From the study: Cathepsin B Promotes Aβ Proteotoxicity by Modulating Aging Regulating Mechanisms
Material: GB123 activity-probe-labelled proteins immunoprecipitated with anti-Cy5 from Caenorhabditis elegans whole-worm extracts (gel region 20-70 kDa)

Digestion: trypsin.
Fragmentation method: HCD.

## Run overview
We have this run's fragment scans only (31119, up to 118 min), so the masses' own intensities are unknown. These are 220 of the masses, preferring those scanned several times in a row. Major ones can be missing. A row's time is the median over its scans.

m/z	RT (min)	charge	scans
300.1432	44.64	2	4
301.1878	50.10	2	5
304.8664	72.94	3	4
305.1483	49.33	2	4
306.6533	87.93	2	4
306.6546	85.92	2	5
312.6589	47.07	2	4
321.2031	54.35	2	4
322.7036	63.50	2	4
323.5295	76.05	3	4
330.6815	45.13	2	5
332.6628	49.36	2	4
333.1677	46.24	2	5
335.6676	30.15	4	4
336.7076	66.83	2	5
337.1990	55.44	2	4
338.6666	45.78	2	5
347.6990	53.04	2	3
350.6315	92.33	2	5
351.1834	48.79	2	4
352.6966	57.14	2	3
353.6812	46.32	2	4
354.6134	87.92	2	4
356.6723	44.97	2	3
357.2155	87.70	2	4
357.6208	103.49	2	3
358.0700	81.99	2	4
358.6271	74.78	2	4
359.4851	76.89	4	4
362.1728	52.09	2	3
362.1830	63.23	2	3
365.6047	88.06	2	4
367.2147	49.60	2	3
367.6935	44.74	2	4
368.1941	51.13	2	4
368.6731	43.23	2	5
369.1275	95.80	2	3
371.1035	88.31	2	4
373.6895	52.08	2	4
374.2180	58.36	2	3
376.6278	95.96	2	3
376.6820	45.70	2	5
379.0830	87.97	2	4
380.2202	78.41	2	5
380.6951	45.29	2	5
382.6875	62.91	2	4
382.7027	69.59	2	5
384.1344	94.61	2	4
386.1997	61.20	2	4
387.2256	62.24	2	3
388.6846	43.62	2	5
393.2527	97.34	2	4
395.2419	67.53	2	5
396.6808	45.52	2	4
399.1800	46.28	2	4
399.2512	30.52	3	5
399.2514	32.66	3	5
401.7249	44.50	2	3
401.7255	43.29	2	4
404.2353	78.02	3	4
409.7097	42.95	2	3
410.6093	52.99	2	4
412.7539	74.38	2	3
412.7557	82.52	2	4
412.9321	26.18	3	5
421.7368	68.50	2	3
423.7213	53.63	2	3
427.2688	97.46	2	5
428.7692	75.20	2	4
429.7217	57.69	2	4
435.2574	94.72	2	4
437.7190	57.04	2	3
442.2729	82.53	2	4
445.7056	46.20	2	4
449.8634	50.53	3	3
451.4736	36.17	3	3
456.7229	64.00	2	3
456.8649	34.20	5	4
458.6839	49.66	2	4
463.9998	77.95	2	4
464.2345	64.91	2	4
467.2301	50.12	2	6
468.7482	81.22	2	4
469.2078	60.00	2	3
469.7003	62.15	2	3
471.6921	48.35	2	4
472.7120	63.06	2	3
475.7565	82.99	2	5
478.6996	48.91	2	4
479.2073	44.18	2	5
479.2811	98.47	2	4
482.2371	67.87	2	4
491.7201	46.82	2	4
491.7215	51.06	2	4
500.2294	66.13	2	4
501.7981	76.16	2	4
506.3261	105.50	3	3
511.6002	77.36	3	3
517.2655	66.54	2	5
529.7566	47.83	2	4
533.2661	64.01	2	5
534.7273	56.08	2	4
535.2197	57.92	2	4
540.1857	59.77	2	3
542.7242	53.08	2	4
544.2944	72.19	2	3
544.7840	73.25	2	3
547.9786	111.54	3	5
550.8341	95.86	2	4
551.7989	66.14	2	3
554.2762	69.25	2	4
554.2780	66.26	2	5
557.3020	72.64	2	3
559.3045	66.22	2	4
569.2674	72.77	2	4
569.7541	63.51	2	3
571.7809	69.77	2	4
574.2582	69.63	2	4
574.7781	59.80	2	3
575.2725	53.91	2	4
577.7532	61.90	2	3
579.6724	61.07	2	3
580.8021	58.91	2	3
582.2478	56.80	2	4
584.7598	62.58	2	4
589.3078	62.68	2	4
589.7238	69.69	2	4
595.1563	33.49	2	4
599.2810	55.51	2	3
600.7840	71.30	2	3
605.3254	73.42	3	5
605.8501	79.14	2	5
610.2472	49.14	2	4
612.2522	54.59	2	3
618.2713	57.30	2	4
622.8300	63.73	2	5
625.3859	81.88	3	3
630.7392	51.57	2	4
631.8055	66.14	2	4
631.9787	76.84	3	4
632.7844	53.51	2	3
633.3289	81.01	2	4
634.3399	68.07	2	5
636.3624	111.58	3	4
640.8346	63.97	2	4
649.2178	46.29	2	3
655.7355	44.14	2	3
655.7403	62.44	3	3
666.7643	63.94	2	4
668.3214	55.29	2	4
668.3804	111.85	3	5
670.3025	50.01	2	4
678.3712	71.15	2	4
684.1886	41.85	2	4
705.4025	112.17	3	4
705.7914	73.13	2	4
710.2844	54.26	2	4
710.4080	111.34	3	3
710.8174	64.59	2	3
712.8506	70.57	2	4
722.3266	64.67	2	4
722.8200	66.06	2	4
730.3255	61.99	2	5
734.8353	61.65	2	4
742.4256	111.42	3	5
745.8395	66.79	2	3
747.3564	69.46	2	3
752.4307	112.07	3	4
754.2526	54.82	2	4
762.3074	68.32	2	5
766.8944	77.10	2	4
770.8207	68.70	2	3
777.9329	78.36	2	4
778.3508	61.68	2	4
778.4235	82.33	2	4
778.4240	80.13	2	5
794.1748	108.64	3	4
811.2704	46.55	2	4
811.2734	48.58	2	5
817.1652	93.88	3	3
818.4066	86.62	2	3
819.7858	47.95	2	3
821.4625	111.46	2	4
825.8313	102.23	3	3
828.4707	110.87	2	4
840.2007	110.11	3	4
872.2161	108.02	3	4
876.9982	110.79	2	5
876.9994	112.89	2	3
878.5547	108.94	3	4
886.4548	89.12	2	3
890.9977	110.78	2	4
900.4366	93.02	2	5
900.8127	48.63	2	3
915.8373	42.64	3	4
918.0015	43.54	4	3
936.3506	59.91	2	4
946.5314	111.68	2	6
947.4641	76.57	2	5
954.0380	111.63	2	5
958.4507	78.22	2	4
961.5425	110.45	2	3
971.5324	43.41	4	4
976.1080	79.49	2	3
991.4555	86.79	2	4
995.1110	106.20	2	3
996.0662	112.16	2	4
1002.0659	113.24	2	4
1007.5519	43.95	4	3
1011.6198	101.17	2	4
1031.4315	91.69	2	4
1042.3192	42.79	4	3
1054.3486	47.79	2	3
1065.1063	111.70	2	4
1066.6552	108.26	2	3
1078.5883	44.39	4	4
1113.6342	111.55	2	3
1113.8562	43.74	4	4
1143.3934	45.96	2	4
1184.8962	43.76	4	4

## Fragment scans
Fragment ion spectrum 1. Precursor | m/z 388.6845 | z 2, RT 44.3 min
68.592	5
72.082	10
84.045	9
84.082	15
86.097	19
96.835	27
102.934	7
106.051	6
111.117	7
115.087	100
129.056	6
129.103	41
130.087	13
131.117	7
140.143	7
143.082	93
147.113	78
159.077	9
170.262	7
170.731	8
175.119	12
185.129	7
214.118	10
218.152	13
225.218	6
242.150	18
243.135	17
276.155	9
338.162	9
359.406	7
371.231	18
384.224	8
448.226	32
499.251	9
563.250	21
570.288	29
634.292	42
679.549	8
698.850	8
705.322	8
First choice: AAADGPM(+15.99)K, very high, 98%
Protein: Glyceraldehyde-3-phosphate dehydrogenase 2 (gpd-2, P17329) (or a close relative)
Annotation: 115.09 = a2, 143.08 = b2, 147.11 = y1, 634.29 = y6, 129.10 = y1-H2O, 448.23 = y4, 570.29 = y6-CH4SO, 563.25 = y5, 84.08 = imm(K-NH3), 130.09 = y1-NH3, 214.12 = b3, 499.25 = y5-CH4SO, 384.22 = y4-CH4SO, 705.32 = y7

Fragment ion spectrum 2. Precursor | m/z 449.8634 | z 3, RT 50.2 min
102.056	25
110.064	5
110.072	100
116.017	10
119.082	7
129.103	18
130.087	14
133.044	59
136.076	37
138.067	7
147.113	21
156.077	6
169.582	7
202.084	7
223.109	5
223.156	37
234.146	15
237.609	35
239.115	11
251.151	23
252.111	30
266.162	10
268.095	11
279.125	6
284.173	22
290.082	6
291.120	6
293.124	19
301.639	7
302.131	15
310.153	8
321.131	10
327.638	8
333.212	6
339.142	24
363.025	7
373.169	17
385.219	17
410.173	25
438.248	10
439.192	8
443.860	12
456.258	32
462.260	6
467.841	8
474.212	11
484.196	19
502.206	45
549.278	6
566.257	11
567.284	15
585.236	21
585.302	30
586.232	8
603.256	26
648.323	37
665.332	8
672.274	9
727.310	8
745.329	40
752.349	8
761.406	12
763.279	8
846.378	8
First choice: HNSYTC(+57.02)EATHK, very high, 99%
Annotation: 110.07 = imm(H), 133.04 = imm(C(cam)), 502.21 = b4, 745.33 = y6, 136.08 = imm(Y), 456.26 = y4, 252.11 = b2, 585.30 = y5, 603.26 = b5, 102.06 = imm(E), 339.14 = b3, 284.17 = y2, 147.11 = y1, 585.24 = b5-H2O, 484.20 = b4-H2O, 293.12 = b5-H2O^2, 129.10 = y1-H2O, 385.22 = y3, 373.17 = y6^2, 302.13 = b5^2, 567.28 = y5-H2O, 130.09 = y1-NH3, 443.86 = p-H2O^3, 239.12 = TH internal, 474.21 = a4, 438.25 = y4-H2O, 266.16 = y2-H2O, 321.13 = b3-H2O, 846.38 = y7, 586.23 = b5-NH3, 310.15 = ATH internal, 763.28 = b6, 439.19 = EATH internal, 202.08 = NS internal, 290.08 = C(+57.02)E internal

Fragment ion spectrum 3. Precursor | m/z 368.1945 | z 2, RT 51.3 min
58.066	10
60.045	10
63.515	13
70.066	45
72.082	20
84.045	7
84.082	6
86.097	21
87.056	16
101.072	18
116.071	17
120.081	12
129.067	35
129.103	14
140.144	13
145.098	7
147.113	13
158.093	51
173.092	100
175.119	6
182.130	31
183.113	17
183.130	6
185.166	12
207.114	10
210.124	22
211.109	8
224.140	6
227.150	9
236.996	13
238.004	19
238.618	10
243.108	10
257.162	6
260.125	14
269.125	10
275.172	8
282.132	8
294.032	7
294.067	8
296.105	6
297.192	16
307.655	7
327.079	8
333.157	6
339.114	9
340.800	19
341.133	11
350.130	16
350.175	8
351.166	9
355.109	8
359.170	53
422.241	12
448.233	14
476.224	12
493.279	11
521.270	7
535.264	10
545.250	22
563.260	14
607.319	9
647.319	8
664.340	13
First choice: AGNAFQK, very high, 99%
Protein: Stress-induced-phosphoprotein 1 (sti-1, O16259)
Annotation: 129.07 = b2, 101.07 = a2, 87.06 = imm(N), 129.10 = y1-H2O, 147.11 = y1, 664.34 = y6, 120.08 = imm(F), 422.24 = y3, 493.28 = y4, 243.11 = b3, 607.32 = y5, 275.17 = y2, 647.32 = y6-NH3, 84.05 = imm(Q-NH3), 84.08 = imm(K-NH3), 257.16 = y2-H2O

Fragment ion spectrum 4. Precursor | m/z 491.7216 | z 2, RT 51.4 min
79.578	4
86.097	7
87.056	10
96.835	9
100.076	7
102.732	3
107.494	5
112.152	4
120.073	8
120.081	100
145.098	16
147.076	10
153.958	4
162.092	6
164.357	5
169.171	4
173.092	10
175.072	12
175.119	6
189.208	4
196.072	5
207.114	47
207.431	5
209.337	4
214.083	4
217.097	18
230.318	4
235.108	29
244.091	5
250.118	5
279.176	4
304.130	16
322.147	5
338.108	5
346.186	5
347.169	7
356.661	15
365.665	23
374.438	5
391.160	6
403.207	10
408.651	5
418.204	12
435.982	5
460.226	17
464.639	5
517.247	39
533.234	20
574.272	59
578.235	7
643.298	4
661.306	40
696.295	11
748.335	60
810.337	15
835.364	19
First choice: FSSSGGGGGGGR, very high, 99%
Protein: Keratin, type I cytoskeletal 9 (KRT9, P35527, Homo sapiens) (or a close relative), a common contaminant
Annotation: 120.08 = imm(F), 748.34 = y10, 574.27 = y8, 207.11 = a2, 661.31 = y9, 517.25 = y7, 235.11 = b2, 365.67 = y10-H2O^2, 835.36 = y11, 217.10 = b2-H2O, 460.23 = y6, 304.13 = b3-H2O, 175.07 = SS internal, 147.08 = SS-CO internal, 403.21 = y5, 175.12 = y1, 391.16 = b4-H2O, 346.19 = y4, 322.15 = y9-H2O^2, 643.30 = y9-H2O

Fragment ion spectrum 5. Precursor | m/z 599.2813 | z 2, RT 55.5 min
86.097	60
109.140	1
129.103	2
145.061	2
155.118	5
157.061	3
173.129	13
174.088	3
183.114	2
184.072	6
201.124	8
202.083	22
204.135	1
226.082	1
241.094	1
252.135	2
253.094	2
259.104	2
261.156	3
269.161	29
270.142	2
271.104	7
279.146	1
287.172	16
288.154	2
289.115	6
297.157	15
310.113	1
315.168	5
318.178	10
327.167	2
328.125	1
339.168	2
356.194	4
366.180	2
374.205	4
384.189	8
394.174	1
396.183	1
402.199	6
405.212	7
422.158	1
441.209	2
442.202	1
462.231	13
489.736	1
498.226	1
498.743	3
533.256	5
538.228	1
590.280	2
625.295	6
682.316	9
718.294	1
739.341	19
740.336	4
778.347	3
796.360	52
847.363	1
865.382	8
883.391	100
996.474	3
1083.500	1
First choice: GGSISGGGYGSGGGK, very high, 99%
Protein: Keratin, type II cytoskeletal 2 epidermal (KRT2, P35908, Homo sapiens) (or a close relative), a common contaminant
Annotation: 883.39 = y11, 86.10 = imm(L/I), 796.36 = y10, 202.08 = b3, 739.34 = y9, 287.17 = a4, 297.16 = b4-H2O, 462.23 = y6, 173.13 = SI-CO internal, 318.18 = y4, 682.32 = y8, 384.19 = b5-H2O, 201.12 = SI internal, 865.38 = y11-H2O, 405.21 = y5, 402.20 = b5, 625.30 = y7, 184.07 = b3-H2O, 533.26 = y13-H2O^2, 315.17 = b4, 374.21 = a5, 996.47 = y12, 498.74 = y12^2, 174.09 = a3, 778.35 = y10-H2O, 261.16 = y3, 145.06 = GS internal, 259.10 = SGGG internal, 590.28 = p-H2O^2, 129.10 = y1-H2O, 288.15 = SIS internal, 441.21 = b6-H2O, 183.11 = SI-H2O internal, 442.20 = y11^2, 204.14 = y2, 1083.50 = y13, 489.74 = y12-H2O^2, 498.23 = b7-H2O

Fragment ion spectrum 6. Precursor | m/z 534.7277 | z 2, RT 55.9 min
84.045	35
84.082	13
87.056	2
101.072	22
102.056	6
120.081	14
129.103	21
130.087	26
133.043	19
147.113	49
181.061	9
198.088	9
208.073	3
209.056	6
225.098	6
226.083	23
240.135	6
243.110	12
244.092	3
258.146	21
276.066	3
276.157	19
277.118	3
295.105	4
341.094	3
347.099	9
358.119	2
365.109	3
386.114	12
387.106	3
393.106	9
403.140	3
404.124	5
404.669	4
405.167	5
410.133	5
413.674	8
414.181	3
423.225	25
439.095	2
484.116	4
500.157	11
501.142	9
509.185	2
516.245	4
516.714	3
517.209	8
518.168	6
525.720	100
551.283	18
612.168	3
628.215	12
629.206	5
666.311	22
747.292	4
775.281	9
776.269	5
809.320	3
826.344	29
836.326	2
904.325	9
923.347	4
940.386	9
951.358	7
First choice: QNC(+57.02)DQFEK, very high, 99%
Protein: Albumin (ALB, P02769, Bos taurus), a common contaminant
Annotation: 525.72 = p-H2O^2, 147.11 = y1, 84.05 = imm(E-H2O), 826.34 = y6, 130.09 = y1-NH3, 423.23 = y3, 226.08 = b2-NH3, 666.31 = y5, 101.07 = a1, 129.10 = y1-H2O, 258.15 = y2-H2O, 133.04 = imm(C(cam)), 276.16 = y2, 551.28 = y4, 120.08 = imm(F), 84.08 = imm(K-NH3), 628.22 = b5-H2O, 243.11 = b2, 386.11 = b3-NH3, 500.16 = b4-H2O, 775.28 = b6-H2O, 501.14 = b4-NH3, 940.39 = y7, 904.33 = b7-H2O, 413.67 = y6^2, 225.10 = b2-H2O, 102.06 = imm(E), 518.17 = b4, 776.27 = b6-NH3, 404.12 = C(+57.02)DQ internal, 629.21 = b5-NH3, 404.67 = y6-H2O^2, 244.09 = DQ internal, 277.12 = FE internal, 276.07 = C(+57.02)D internal, 809.32 = y6-NH3, 403.14 = b3, 87.06 = imm(N)

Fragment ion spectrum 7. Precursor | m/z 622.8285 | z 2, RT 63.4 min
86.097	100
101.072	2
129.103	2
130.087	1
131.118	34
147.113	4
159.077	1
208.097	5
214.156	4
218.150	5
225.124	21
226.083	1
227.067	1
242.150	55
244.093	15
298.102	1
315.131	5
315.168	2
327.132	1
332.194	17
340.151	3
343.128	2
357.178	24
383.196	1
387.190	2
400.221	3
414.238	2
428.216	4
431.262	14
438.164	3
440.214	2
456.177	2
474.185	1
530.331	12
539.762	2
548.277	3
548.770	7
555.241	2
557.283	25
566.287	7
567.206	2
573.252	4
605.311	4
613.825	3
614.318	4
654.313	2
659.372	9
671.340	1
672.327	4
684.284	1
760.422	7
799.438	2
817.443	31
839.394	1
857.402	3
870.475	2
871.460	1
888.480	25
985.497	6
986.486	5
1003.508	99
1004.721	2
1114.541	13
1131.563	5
First choice: IQDAGTEVVNAK, very high, 99%
Protein: Malate dehydrogenase, mitochondrial (mdh-2, O02640)
Annotation: 86.10 = imm(L/I), 1003.51 = y10, 242.15 = b2, 817.44 = y8, 557.28 = y11-H2O^2, 888.48 = y9, 357.18 = b3, 225.12 = b2-NH3, 332.19 = y3, 244.09 = QD internal, 431.26 = y4, 1114.54 = y11-NH3, 530.33 = y5, 659.37 = y6, 760.42 = y7, 566.29 = y11^2, 985.50 = y10-H2O, 986.49 = y10-NH3, 315.13 = QDA internal, 218.15 = y2, 1131.56 = y11, 214.16 = a2, 614.32 = p-NH3^2, 428.22 = b4, 147.11 = y1, 613.83 = p-H2O^2, 400.22 = y8-H2O^2, 340.15 = b3-NH3, 315.17 = y3-NH3, 101.07 = imm(Q), 387.19 = GTEV internal, 870.48 = y9-H2O, 799.44 = y8-H2O, 129.10 = y1-H2O, 414.24 = y4-NH3, 130.09 = y1-NH3, 871.46 = y9-NH3, 159.08 = GT internal

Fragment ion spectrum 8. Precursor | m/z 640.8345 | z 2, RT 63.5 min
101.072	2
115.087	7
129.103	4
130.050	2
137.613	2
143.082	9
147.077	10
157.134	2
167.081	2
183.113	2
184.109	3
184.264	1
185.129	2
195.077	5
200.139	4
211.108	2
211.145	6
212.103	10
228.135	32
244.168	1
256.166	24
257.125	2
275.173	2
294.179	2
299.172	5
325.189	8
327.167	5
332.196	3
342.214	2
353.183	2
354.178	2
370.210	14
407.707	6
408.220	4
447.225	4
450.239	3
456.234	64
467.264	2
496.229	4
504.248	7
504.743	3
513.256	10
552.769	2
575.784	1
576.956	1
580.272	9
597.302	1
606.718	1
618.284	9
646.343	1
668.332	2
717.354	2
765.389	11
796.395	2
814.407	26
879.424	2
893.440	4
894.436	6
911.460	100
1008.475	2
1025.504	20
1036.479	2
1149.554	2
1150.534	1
First choice: AAINPPVNGN(+0.98)GKQ, very high, 98%
Protein: Glutathione S-transferase P (gst-1, P10299)
Annotation: 911.46 = y9, 456.23 = y9^2, 228.14 = IN internal, 814.41 = y8, 256.17 = b3, 1025.50 = y10, 370.21 = b4, 147.08 = y1, 513.26 = y10^2, 212.10 = NP internal, 618.28 = y6, 580.27 = PPVNGN(+0.98) internal, 143.08 = b2, 325.19 = INP internal, 115.09 = a2, 504.25 = y5, 894.44 = y9-NH3, 407.71 = y8^2, 299.17 = AIN internal, 200.14 = IN-CO internal, 447.23 = y4, 450.24 = b5-NH3, 504.74 = y10-NH3^2, 184.11 = NP-CO internal, 332.20 = y3, 342.21 = a4, 294.18 = PPV internal, 717.35 = y7, 130.05 = y1-NH3, 353.18 = b4-NH3, 185.13 = AI internal, 1008.48 = y10-NH3, 275.17 = y2, 157.13 = AI-CO internal, 101.07 = imm(Q), 467.26 = b5

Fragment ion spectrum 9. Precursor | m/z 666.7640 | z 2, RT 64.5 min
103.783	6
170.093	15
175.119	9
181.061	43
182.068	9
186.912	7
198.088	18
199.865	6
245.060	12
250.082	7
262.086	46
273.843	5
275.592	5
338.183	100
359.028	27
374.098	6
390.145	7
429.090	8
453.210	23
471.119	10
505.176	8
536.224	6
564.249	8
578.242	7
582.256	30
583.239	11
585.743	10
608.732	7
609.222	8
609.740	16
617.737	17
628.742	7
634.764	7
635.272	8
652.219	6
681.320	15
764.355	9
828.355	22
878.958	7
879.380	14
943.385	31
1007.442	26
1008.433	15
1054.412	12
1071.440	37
First choice: NM(+15.99)QDM(+15.99)VEDYR, very high, 99%
Protein: Keratin, type II cytoskeletal 1 (KRT1, P04264, Homo sapiens) (or a close relative), a common contaminant
Annotation: 338.18 = y2, 262.09 = b2, 1071.44 = y8, 943.39 = y7, 582.26 = y4, 1007.44 = y8-CH4SO, 453.21 = y3, 828.36 = y6, 198.09 = b2-CH4SO, 609.74 = y9^2, 681.32 = y5, 879.38 = y7-CH4SO, 245.06 = b2-NH3, 1054.41 = y8-NH3, 175.12 = y1, 764.36 = y6-CH4SO, 505.18 = b4, 635.27 = p-CH4SO^2 iso1, 390.15 = b3, 634.76 = p-CH4SO^2, 536.22 = y8^2

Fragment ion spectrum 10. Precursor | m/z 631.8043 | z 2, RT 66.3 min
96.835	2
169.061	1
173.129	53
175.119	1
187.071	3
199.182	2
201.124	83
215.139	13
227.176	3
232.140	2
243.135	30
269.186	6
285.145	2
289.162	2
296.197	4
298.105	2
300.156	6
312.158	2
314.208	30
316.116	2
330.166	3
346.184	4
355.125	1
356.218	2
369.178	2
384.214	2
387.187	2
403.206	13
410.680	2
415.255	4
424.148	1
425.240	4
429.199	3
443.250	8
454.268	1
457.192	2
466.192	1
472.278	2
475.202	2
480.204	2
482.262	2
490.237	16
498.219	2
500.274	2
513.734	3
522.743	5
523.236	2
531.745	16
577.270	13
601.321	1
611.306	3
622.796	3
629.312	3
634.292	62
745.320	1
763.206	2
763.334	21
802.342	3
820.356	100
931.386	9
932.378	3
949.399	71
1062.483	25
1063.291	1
First choice: SLLEGEGSSGGGGR, very high, 99%
Protein: Keratin, type I cytoskeletal 10 (KRT10, P13645, Homo sapiens) (or a close relative), a common contaminant
Annotation: 820.36 = y10, 201.12 = b2, 949.40 = y11, 634.29 = y8, 173.13 = a2, 243.14 = LE internal, 314.21 = b3, 1062.48 = y12, 763.33 = y9, 490.24 = y6, 531.75 = y12^2, 577.27 = y7, 403.21 = y5, 215.14 = LE-CO internal, 931.39 = y11-H2O, 443.25 = b4, 300.16 = LEG internal, 522.74 = y12-H2O^2, 415.26 = a4, 425.24 = b4-H2O, 346.18 = y4, 296.20 = b3-H2O, 802.34 = y10-H2O, 429.20 = LEGE internal, 932.38 = y11-NH3, 629.31 = b6, 187.07 = EG internal, 611.31 = b6-H2O, 227.18 = LL internal, 622.80 = p-H2O^2, 475.20 = y11^2, 289.16 = y3, 523.24 = y12-NH3^2, 482.26 = b5-H2O, 199.18 = LL-CO internal, 316.12 = EGE internal, 410.68 = y10^2, 500.27 = b5, 356.22 = LLE internal, 298.11 = EGE-H2O internal, 232.14 = y2, 472.28 = a5, 745.32 = y9-H2O, 169.06 = EG-H2O internal, 175.12 = y1, 601.32 = a6

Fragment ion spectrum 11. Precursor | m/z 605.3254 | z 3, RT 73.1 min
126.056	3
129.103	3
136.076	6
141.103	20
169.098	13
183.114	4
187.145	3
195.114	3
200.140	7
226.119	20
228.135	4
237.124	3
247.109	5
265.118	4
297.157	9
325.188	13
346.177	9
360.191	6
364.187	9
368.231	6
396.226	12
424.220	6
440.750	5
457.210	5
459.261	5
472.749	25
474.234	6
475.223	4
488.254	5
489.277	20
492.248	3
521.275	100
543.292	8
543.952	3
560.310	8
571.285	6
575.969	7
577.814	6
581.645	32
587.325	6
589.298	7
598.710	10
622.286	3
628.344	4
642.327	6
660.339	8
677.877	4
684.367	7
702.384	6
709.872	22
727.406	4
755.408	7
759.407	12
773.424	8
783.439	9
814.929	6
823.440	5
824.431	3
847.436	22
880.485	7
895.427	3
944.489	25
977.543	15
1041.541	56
First choice: APQVYTIPPPKEQM(+15.99)AK, very high, 99%
Annotation: 521.28 = y9^2, 1041.54 = y9, 581.65 = y15^3, 944.49 = y8, 472.75 = y8^2, 709.87 = y12^2, 847.44 = y7, 489.28 = y9-CH4SO^2, 226.12 = PQ internal, 141.10 = a2, 977.54 = y9-CH4SO, 169.10 = b2, 325.19 = PQV internal, 396.23 = b4, 759.41 = y13^2, 297.16 = b3, 346.18 = VYT-H2O internal, 783.44 = y7-CH4SO, 364.19 = VYT internal, 660.34 = b6, 773.42 = b7, 589.30 = PQVYT internal, 880.49 = y8-CH4SO, 200.14 = y2-H2O, 755.41 = b7-H2O, 577.81 = y10^2, 424.22 = y7^2, 368.23 = a4, 702.38 = PQVYTI internal, 136.08 = imm(Y), 642.33 = b6-H2O, 814.93 = y14-NH3^2, 823.44 = y14^2, 247.11 = YT-H2O internal, 440.75 = y8-CH4SO^2, 488.25 = PQVY internal, 677.88 = y12-CH4SO^2, 628.34 = y11^2, 265.12 = YT internal, 228.14 = QV internal, 727.41 = y13-CH4SO^2, 622.29 = y5, 492.25 = QVYT internal, 237.12 = YT-CO internal, 129.10 = y1-H2O, 195.11 = PP internal

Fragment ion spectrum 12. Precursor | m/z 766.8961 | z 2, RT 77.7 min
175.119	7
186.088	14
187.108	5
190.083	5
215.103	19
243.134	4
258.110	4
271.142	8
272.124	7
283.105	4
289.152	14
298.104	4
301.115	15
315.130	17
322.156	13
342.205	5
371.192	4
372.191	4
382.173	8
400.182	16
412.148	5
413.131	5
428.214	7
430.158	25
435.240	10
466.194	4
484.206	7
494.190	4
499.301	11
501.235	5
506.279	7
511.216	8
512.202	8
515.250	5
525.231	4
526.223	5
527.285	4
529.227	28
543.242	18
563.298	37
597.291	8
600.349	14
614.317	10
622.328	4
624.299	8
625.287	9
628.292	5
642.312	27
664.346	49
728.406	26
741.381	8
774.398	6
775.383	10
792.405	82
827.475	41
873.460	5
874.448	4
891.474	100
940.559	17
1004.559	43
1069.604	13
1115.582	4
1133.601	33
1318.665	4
First choice: VDGQEIVQTGAIM(+15.99)R, very high, 99%
Protein: Glutathione S-transferase P 10 (gst-10, Q9N4X8)
Annotation: 891.47 = y8, 792.41 = y7, 664.35 = y6, 1004.56 = y9, 827.48 = y8-CH4SO, 563.30 = y5, 1133.60 = y10, 529.23 = b5, 642.31 = b6, 728.41 = y7-CH4SO, 430.16 = DGQE internal, 215.10 = b2, 315.13 = GQE internal, 940.56 = y9-CH4SO, 400.18 = b4, 301.12 = DGQ internal, 186.09 = GQ internal, 600.35 = y6-CH4SO, 1069.60 = y10-CH4SO, 322.16 = y2, 499.30 = y5-CH4SO, 614.32 = a6, 775.38 = y7-NH3, 435.24 = y3, 625.29 = b6-NH3, 382.17 = b4-H2O, 512.20 = b5-NH3, 511.22 = b5-H2O, 624.30 = b6-H2O, 741.38 = b7, 428.21 = GQEI internal, 272.12 = b3, 506.28 = y4, 175.12 = y1, 774.40 = y7-H2O, 342.21 = EIV internal, 873.46 = y8-H2O, 187.11 = a2, 501.24 = a5, 622.33 = y11-H2O^2, 258.11 = QE internal, 243.13 = EI internal, 372.19 = a4, 874.45 = y8-NH3, 371.19 = QEI internal, 1115.58 = y10-H2O

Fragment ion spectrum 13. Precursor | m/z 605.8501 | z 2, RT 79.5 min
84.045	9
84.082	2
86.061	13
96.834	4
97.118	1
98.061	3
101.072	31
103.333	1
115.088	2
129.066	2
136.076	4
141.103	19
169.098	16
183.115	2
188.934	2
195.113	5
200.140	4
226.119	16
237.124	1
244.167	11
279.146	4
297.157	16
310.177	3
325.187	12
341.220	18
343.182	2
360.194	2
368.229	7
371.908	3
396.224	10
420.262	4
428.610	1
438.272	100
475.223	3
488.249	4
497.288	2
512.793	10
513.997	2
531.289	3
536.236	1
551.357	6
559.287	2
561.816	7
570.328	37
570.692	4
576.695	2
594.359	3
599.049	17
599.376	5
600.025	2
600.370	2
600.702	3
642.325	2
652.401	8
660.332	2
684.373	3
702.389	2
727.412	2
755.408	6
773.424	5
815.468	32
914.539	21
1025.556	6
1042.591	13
Compared with scan 11, the neutral mass is about 603.27 Da lighter. The peaks in common include that scan's b2, b3, b4, b6 and b7. Shifted by that mass: scan 11's y7 to 244.17 (y2 here), y8 to 341.22 (y3 here), y9 to 438.27 (y4 here).
First choice: APQVYTIPPPK, very high, 99%
Annotation: 438.27 = y4, 570.33 = y10^2, 815.47 = y7, 101.07 = imm(Q), 914.54 = y8, 141.10 = a2, 341.22 = y3, 169.10 = b2, 226.12 = PQ internal, 297.16 = b3, 1042.59 = y9, 325.19 = PQV internal, 244.17 = y2, 512.79 = y9-H2O^2, 396.22 = b4, 84.05 = imm(Q-NH3), 652.40 = y6, 368.23 = a4, 561.82 = y10-NH3^2, 1025.56 = y9-NH3, 755.41 = b7-H2O, 551.36 = y5, 195.11 = PP internal, 773.42 = b7, 488.25 = PQVY internal, 420.26 = y4-H2O, 136.08 = imm(Y), 279.15 = b3-H2O, 559.29 = b5, 702.39 = PQVYTI internal, 660.33 = b6, 642.33 = b6-H2O, 84.08 = imm(K-NH3)

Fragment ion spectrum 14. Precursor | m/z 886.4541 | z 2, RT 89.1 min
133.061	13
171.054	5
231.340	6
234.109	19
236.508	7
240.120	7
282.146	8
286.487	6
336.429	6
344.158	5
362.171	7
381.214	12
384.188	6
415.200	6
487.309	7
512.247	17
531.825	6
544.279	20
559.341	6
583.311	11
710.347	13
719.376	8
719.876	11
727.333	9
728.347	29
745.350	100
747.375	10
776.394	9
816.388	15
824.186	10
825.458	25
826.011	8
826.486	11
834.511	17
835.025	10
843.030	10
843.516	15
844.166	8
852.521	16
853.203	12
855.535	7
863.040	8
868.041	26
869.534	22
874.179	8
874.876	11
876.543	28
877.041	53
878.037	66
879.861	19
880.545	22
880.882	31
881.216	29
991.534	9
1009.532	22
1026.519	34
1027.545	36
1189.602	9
First choice: TTPPSVYPLAPGSAAQTN, high, 90%
Annotation: 745.35 = y8, 1027.55 = b10, 1026.52 = y11, 728.35 = b7-H2O, 1009.53 = b10-H2O, 544.28 = PPSVY internal, 234.11 = y2, 512.25 = PGSAAQ internal, 816.39 = y9, 133.06 = y1, 381.21 = PPSV internal, 583.31 = b6, 1189.60 = y12, 727.33 = y8-H2O, 282.15 = b3-H2O, 362.17 = y3, 384.19 = PGSAA internal, 415.20 = y4-H2O, 344.16 = y3-H2O

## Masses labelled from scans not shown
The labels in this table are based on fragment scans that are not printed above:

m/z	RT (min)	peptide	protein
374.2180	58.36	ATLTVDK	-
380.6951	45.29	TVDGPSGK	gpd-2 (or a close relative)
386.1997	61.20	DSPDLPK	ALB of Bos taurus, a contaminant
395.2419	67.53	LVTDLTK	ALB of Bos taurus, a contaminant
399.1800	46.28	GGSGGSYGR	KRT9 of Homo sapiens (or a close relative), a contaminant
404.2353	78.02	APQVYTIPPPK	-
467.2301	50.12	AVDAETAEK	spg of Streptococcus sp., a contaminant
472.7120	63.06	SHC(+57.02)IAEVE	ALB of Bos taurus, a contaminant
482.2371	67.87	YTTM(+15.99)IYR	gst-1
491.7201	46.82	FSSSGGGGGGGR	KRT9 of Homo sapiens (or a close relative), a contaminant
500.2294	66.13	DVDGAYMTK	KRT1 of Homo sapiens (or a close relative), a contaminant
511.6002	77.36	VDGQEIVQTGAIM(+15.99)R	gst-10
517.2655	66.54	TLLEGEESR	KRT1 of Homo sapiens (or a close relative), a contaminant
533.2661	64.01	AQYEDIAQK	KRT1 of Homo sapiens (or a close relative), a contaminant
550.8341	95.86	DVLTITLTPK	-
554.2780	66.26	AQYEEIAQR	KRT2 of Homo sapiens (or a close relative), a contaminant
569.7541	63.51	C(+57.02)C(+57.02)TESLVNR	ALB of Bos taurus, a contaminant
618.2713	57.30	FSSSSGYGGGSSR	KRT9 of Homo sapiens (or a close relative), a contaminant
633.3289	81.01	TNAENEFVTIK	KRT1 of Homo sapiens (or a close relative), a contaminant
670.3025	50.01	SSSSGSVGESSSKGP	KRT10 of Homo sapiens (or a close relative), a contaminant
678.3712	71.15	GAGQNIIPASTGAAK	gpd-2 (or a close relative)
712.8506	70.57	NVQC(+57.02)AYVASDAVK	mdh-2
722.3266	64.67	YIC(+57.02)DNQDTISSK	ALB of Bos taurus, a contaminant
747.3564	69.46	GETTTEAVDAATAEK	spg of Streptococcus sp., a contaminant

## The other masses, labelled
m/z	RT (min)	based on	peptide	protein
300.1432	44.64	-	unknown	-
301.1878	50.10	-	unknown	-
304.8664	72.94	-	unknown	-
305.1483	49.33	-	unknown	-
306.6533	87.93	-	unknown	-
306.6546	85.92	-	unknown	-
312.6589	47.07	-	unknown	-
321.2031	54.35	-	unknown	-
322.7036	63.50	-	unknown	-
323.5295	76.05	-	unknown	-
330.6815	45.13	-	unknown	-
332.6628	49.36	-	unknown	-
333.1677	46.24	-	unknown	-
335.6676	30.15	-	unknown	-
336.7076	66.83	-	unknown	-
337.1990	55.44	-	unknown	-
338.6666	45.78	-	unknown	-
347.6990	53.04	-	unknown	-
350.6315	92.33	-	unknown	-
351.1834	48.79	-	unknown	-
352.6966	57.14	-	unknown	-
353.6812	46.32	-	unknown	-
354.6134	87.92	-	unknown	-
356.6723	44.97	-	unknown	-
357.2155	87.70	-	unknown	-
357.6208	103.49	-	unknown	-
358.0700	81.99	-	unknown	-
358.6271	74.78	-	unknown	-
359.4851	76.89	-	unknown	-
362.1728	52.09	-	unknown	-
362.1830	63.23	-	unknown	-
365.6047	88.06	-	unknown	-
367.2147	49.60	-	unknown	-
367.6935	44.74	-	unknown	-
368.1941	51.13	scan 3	AGNAFQK	sti-1
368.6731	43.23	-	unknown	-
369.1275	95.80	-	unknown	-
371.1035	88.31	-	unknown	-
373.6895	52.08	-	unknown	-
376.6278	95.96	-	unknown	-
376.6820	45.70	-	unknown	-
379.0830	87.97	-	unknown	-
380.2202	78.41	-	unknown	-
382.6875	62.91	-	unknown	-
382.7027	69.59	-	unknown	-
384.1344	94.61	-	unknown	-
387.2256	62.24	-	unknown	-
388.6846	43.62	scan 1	AAADGPM(+15.99)K	gpd-2 (or a close relative)
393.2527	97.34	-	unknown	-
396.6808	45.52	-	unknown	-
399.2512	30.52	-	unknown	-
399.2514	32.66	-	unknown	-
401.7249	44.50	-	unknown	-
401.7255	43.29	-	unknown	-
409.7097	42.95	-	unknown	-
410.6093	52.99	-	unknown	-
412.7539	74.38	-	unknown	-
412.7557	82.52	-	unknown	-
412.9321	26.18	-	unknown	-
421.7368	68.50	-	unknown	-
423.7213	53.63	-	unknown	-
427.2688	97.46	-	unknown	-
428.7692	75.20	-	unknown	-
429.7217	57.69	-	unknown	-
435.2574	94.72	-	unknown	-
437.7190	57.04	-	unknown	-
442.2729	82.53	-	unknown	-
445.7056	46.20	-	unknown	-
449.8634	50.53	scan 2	HNSYTC(+57.02)EATHK	-
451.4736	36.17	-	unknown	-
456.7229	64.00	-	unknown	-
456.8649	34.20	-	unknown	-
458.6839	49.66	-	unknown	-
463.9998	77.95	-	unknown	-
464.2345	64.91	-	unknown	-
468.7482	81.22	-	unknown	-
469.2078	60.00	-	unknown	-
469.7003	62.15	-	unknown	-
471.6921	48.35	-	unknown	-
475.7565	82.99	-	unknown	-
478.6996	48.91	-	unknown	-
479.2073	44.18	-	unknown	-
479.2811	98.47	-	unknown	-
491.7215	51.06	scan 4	FSSSGGGGGGGR	KRT9 of Homo sapiens (or a close relative), a contaminant
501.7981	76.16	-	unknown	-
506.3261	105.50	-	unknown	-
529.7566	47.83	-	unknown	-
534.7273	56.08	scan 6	QNC(+57.02)DQFEK	ALB of Bos taurus, a contaminant
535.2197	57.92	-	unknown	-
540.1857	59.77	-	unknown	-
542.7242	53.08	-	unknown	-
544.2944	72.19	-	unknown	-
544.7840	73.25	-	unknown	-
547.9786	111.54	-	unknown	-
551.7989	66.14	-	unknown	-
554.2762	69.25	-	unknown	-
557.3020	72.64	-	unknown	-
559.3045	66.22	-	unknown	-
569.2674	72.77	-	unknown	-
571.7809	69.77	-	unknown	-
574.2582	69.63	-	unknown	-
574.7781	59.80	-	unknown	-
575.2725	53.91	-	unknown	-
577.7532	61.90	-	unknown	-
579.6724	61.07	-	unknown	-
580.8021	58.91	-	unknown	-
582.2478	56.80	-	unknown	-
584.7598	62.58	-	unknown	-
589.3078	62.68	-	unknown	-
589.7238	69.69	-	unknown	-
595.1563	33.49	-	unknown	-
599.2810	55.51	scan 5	GGSISGGGYGSGGGK	KRT2 of Homo sapiens (or a close relative), a contaminant
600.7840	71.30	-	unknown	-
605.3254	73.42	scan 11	APQVYTIPPPKEQM(+15.99)AK	-
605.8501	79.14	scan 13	APQVYTIPPPK	-
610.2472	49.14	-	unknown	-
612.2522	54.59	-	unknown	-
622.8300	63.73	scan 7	IQDAGTEVVNAK	mdh-2
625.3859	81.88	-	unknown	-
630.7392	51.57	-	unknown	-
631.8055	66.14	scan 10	SLLEGEGSSGGGGR	KRT10 of Homo sapiens (or a close relative), a contaminant
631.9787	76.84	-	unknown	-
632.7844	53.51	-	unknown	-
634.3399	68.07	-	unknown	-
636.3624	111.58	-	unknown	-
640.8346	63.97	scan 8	AAINPPVNGN(+0.98)GKQ	gst-1
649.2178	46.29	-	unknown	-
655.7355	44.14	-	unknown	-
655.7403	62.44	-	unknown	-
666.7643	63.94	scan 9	NM(+15.99)QDM(+15.99)VEDYR	KRT1 of Homo sapiens (or a close relative), a contaminant
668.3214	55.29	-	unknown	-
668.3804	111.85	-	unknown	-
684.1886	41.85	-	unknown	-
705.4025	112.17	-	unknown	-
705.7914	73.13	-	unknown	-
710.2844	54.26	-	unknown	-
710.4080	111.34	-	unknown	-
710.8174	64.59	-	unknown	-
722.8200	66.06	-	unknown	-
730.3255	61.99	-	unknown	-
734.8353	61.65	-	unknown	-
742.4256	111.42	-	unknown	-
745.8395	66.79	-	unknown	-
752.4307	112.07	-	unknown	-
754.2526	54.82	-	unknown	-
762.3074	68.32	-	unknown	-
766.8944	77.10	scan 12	VDGQEIVQTGAIM(+15.99)R	gst-10
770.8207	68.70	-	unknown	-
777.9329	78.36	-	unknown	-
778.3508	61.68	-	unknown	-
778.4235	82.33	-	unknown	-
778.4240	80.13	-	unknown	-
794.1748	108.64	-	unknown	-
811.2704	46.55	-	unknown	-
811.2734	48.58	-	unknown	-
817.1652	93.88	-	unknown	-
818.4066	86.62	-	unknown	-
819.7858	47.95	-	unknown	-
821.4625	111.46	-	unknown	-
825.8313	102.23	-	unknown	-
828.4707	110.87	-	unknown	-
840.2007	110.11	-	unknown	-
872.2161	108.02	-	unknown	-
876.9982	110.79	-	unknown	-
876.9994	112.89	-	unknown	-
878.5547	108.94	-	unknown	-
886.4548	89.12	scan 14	TTPPSVYPLAPGSAAQTN	-
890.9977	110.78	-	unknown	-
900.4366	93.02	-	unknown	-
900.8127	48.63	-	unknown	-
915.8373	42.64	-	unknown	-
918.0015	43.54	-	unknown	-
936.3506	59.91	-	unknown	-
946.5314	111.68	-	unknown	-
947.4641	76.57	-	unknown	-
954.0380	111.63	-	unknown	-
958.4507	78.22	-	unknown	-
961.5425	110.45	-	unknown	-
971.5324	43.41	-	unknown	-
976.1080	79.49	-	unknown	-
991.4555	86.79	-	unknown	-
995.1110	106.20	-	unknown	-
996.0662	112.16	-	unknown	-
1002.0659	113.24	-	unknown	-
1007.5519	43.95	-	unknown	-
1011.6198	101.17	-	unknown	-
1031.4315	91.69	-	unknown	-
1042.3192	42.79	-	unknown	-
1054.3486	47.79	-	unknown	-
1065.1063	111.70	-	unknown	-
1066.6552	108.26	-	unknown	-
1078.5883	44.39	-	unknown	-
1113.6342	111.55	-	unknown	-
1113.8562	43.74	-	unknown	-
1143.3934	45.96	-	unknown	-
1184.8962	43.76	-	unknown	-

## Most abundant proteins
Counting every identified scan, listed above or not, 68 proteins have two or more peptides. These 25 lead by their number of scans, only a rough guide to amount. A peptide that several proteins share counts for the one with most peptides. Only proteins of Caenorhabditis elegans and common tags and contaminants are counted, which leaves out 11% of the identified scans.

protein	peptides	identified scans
Trypsin (P00761, Sus scrofa), a common contaminant	21	95
Keratin, type II cytoskeletal 1 (KRT1, P04264, Homo sapiens), a common contaminant	41	89
Albumin (ALB, P02769, Bos taurus), a common contaminant	37	87
Keratin, type I cytoskeletal 10 (KRT10, P13645, Homo sapiens), a common contaminant	27	64
Keratin, type I cytoskeletal 9 (KRT9, P35527, Homo sapiens), a common contaminant	26	59
Keratin, type II cytoskeletal 2 epidermal (KRT2, P35908, Homo sapiens), a common contaminant	27	45
Malate dehydrogenase, mitochondrial (mdh-2, O02640)	12	26
Keratin, type II cytoskeletal 5 (KRT5, P13647, Homo sapiens), a common contaminant	18	24
Immunoglobulin G-binding protein A (spa, P38507, Staphylococcus aureus), a common contaminant	14	22
Adenosylhomocysteinase (ahcy-1, P27604)	13	20
Glutathione S-transferase P 10 (gst-10, Q9N4X8)	7	20
Immunoglobulin G-binding protein G (spg, P06654, Streptococcus sp.), a common contaminant	7	20
Glyceraldehyde-3-phosphate dehydrogenase 2 (gpd-2, P17329) (or a close relative)	6	19
Keratin, type I cytoskeletal 14 (KRT14, P02533, Homo sapiens), a common contaminant	14	17
Actin-1 (act-1, P0DM41) (or a close relative)	8	16
Elongation factor 1-alpha (eef-1A.1, P53013)	8	10
Hornerin (HRNR, Q86YZ3, Homo sapiens), a common contaminant	8	10
Glutathione S-transferase P (gst-1, P10299)	5	10
Keratin, type I cytoskeletal 17 (KRT17, Q04695, Homo sapiens), a common contaminant	6	8
Fructose-1,6-bisphosphatase isozyme 2 (fbp-1, G5EBJ7)	5	8
Glutamate dehydrogenase (gdh-1, Q23621)	4	8
Vitellogenin-6 (vit-6, P18948)	5	7
Stress-induced-phosphoprotein 1 (sti-1, O16259)	5	6
Dermcidin (DCD, P81605, Homo sapiens), a common contaminant	5	6
Desmoglein-1 (DSG1, Q02413, Homo sapiens), a common contaminant	5	6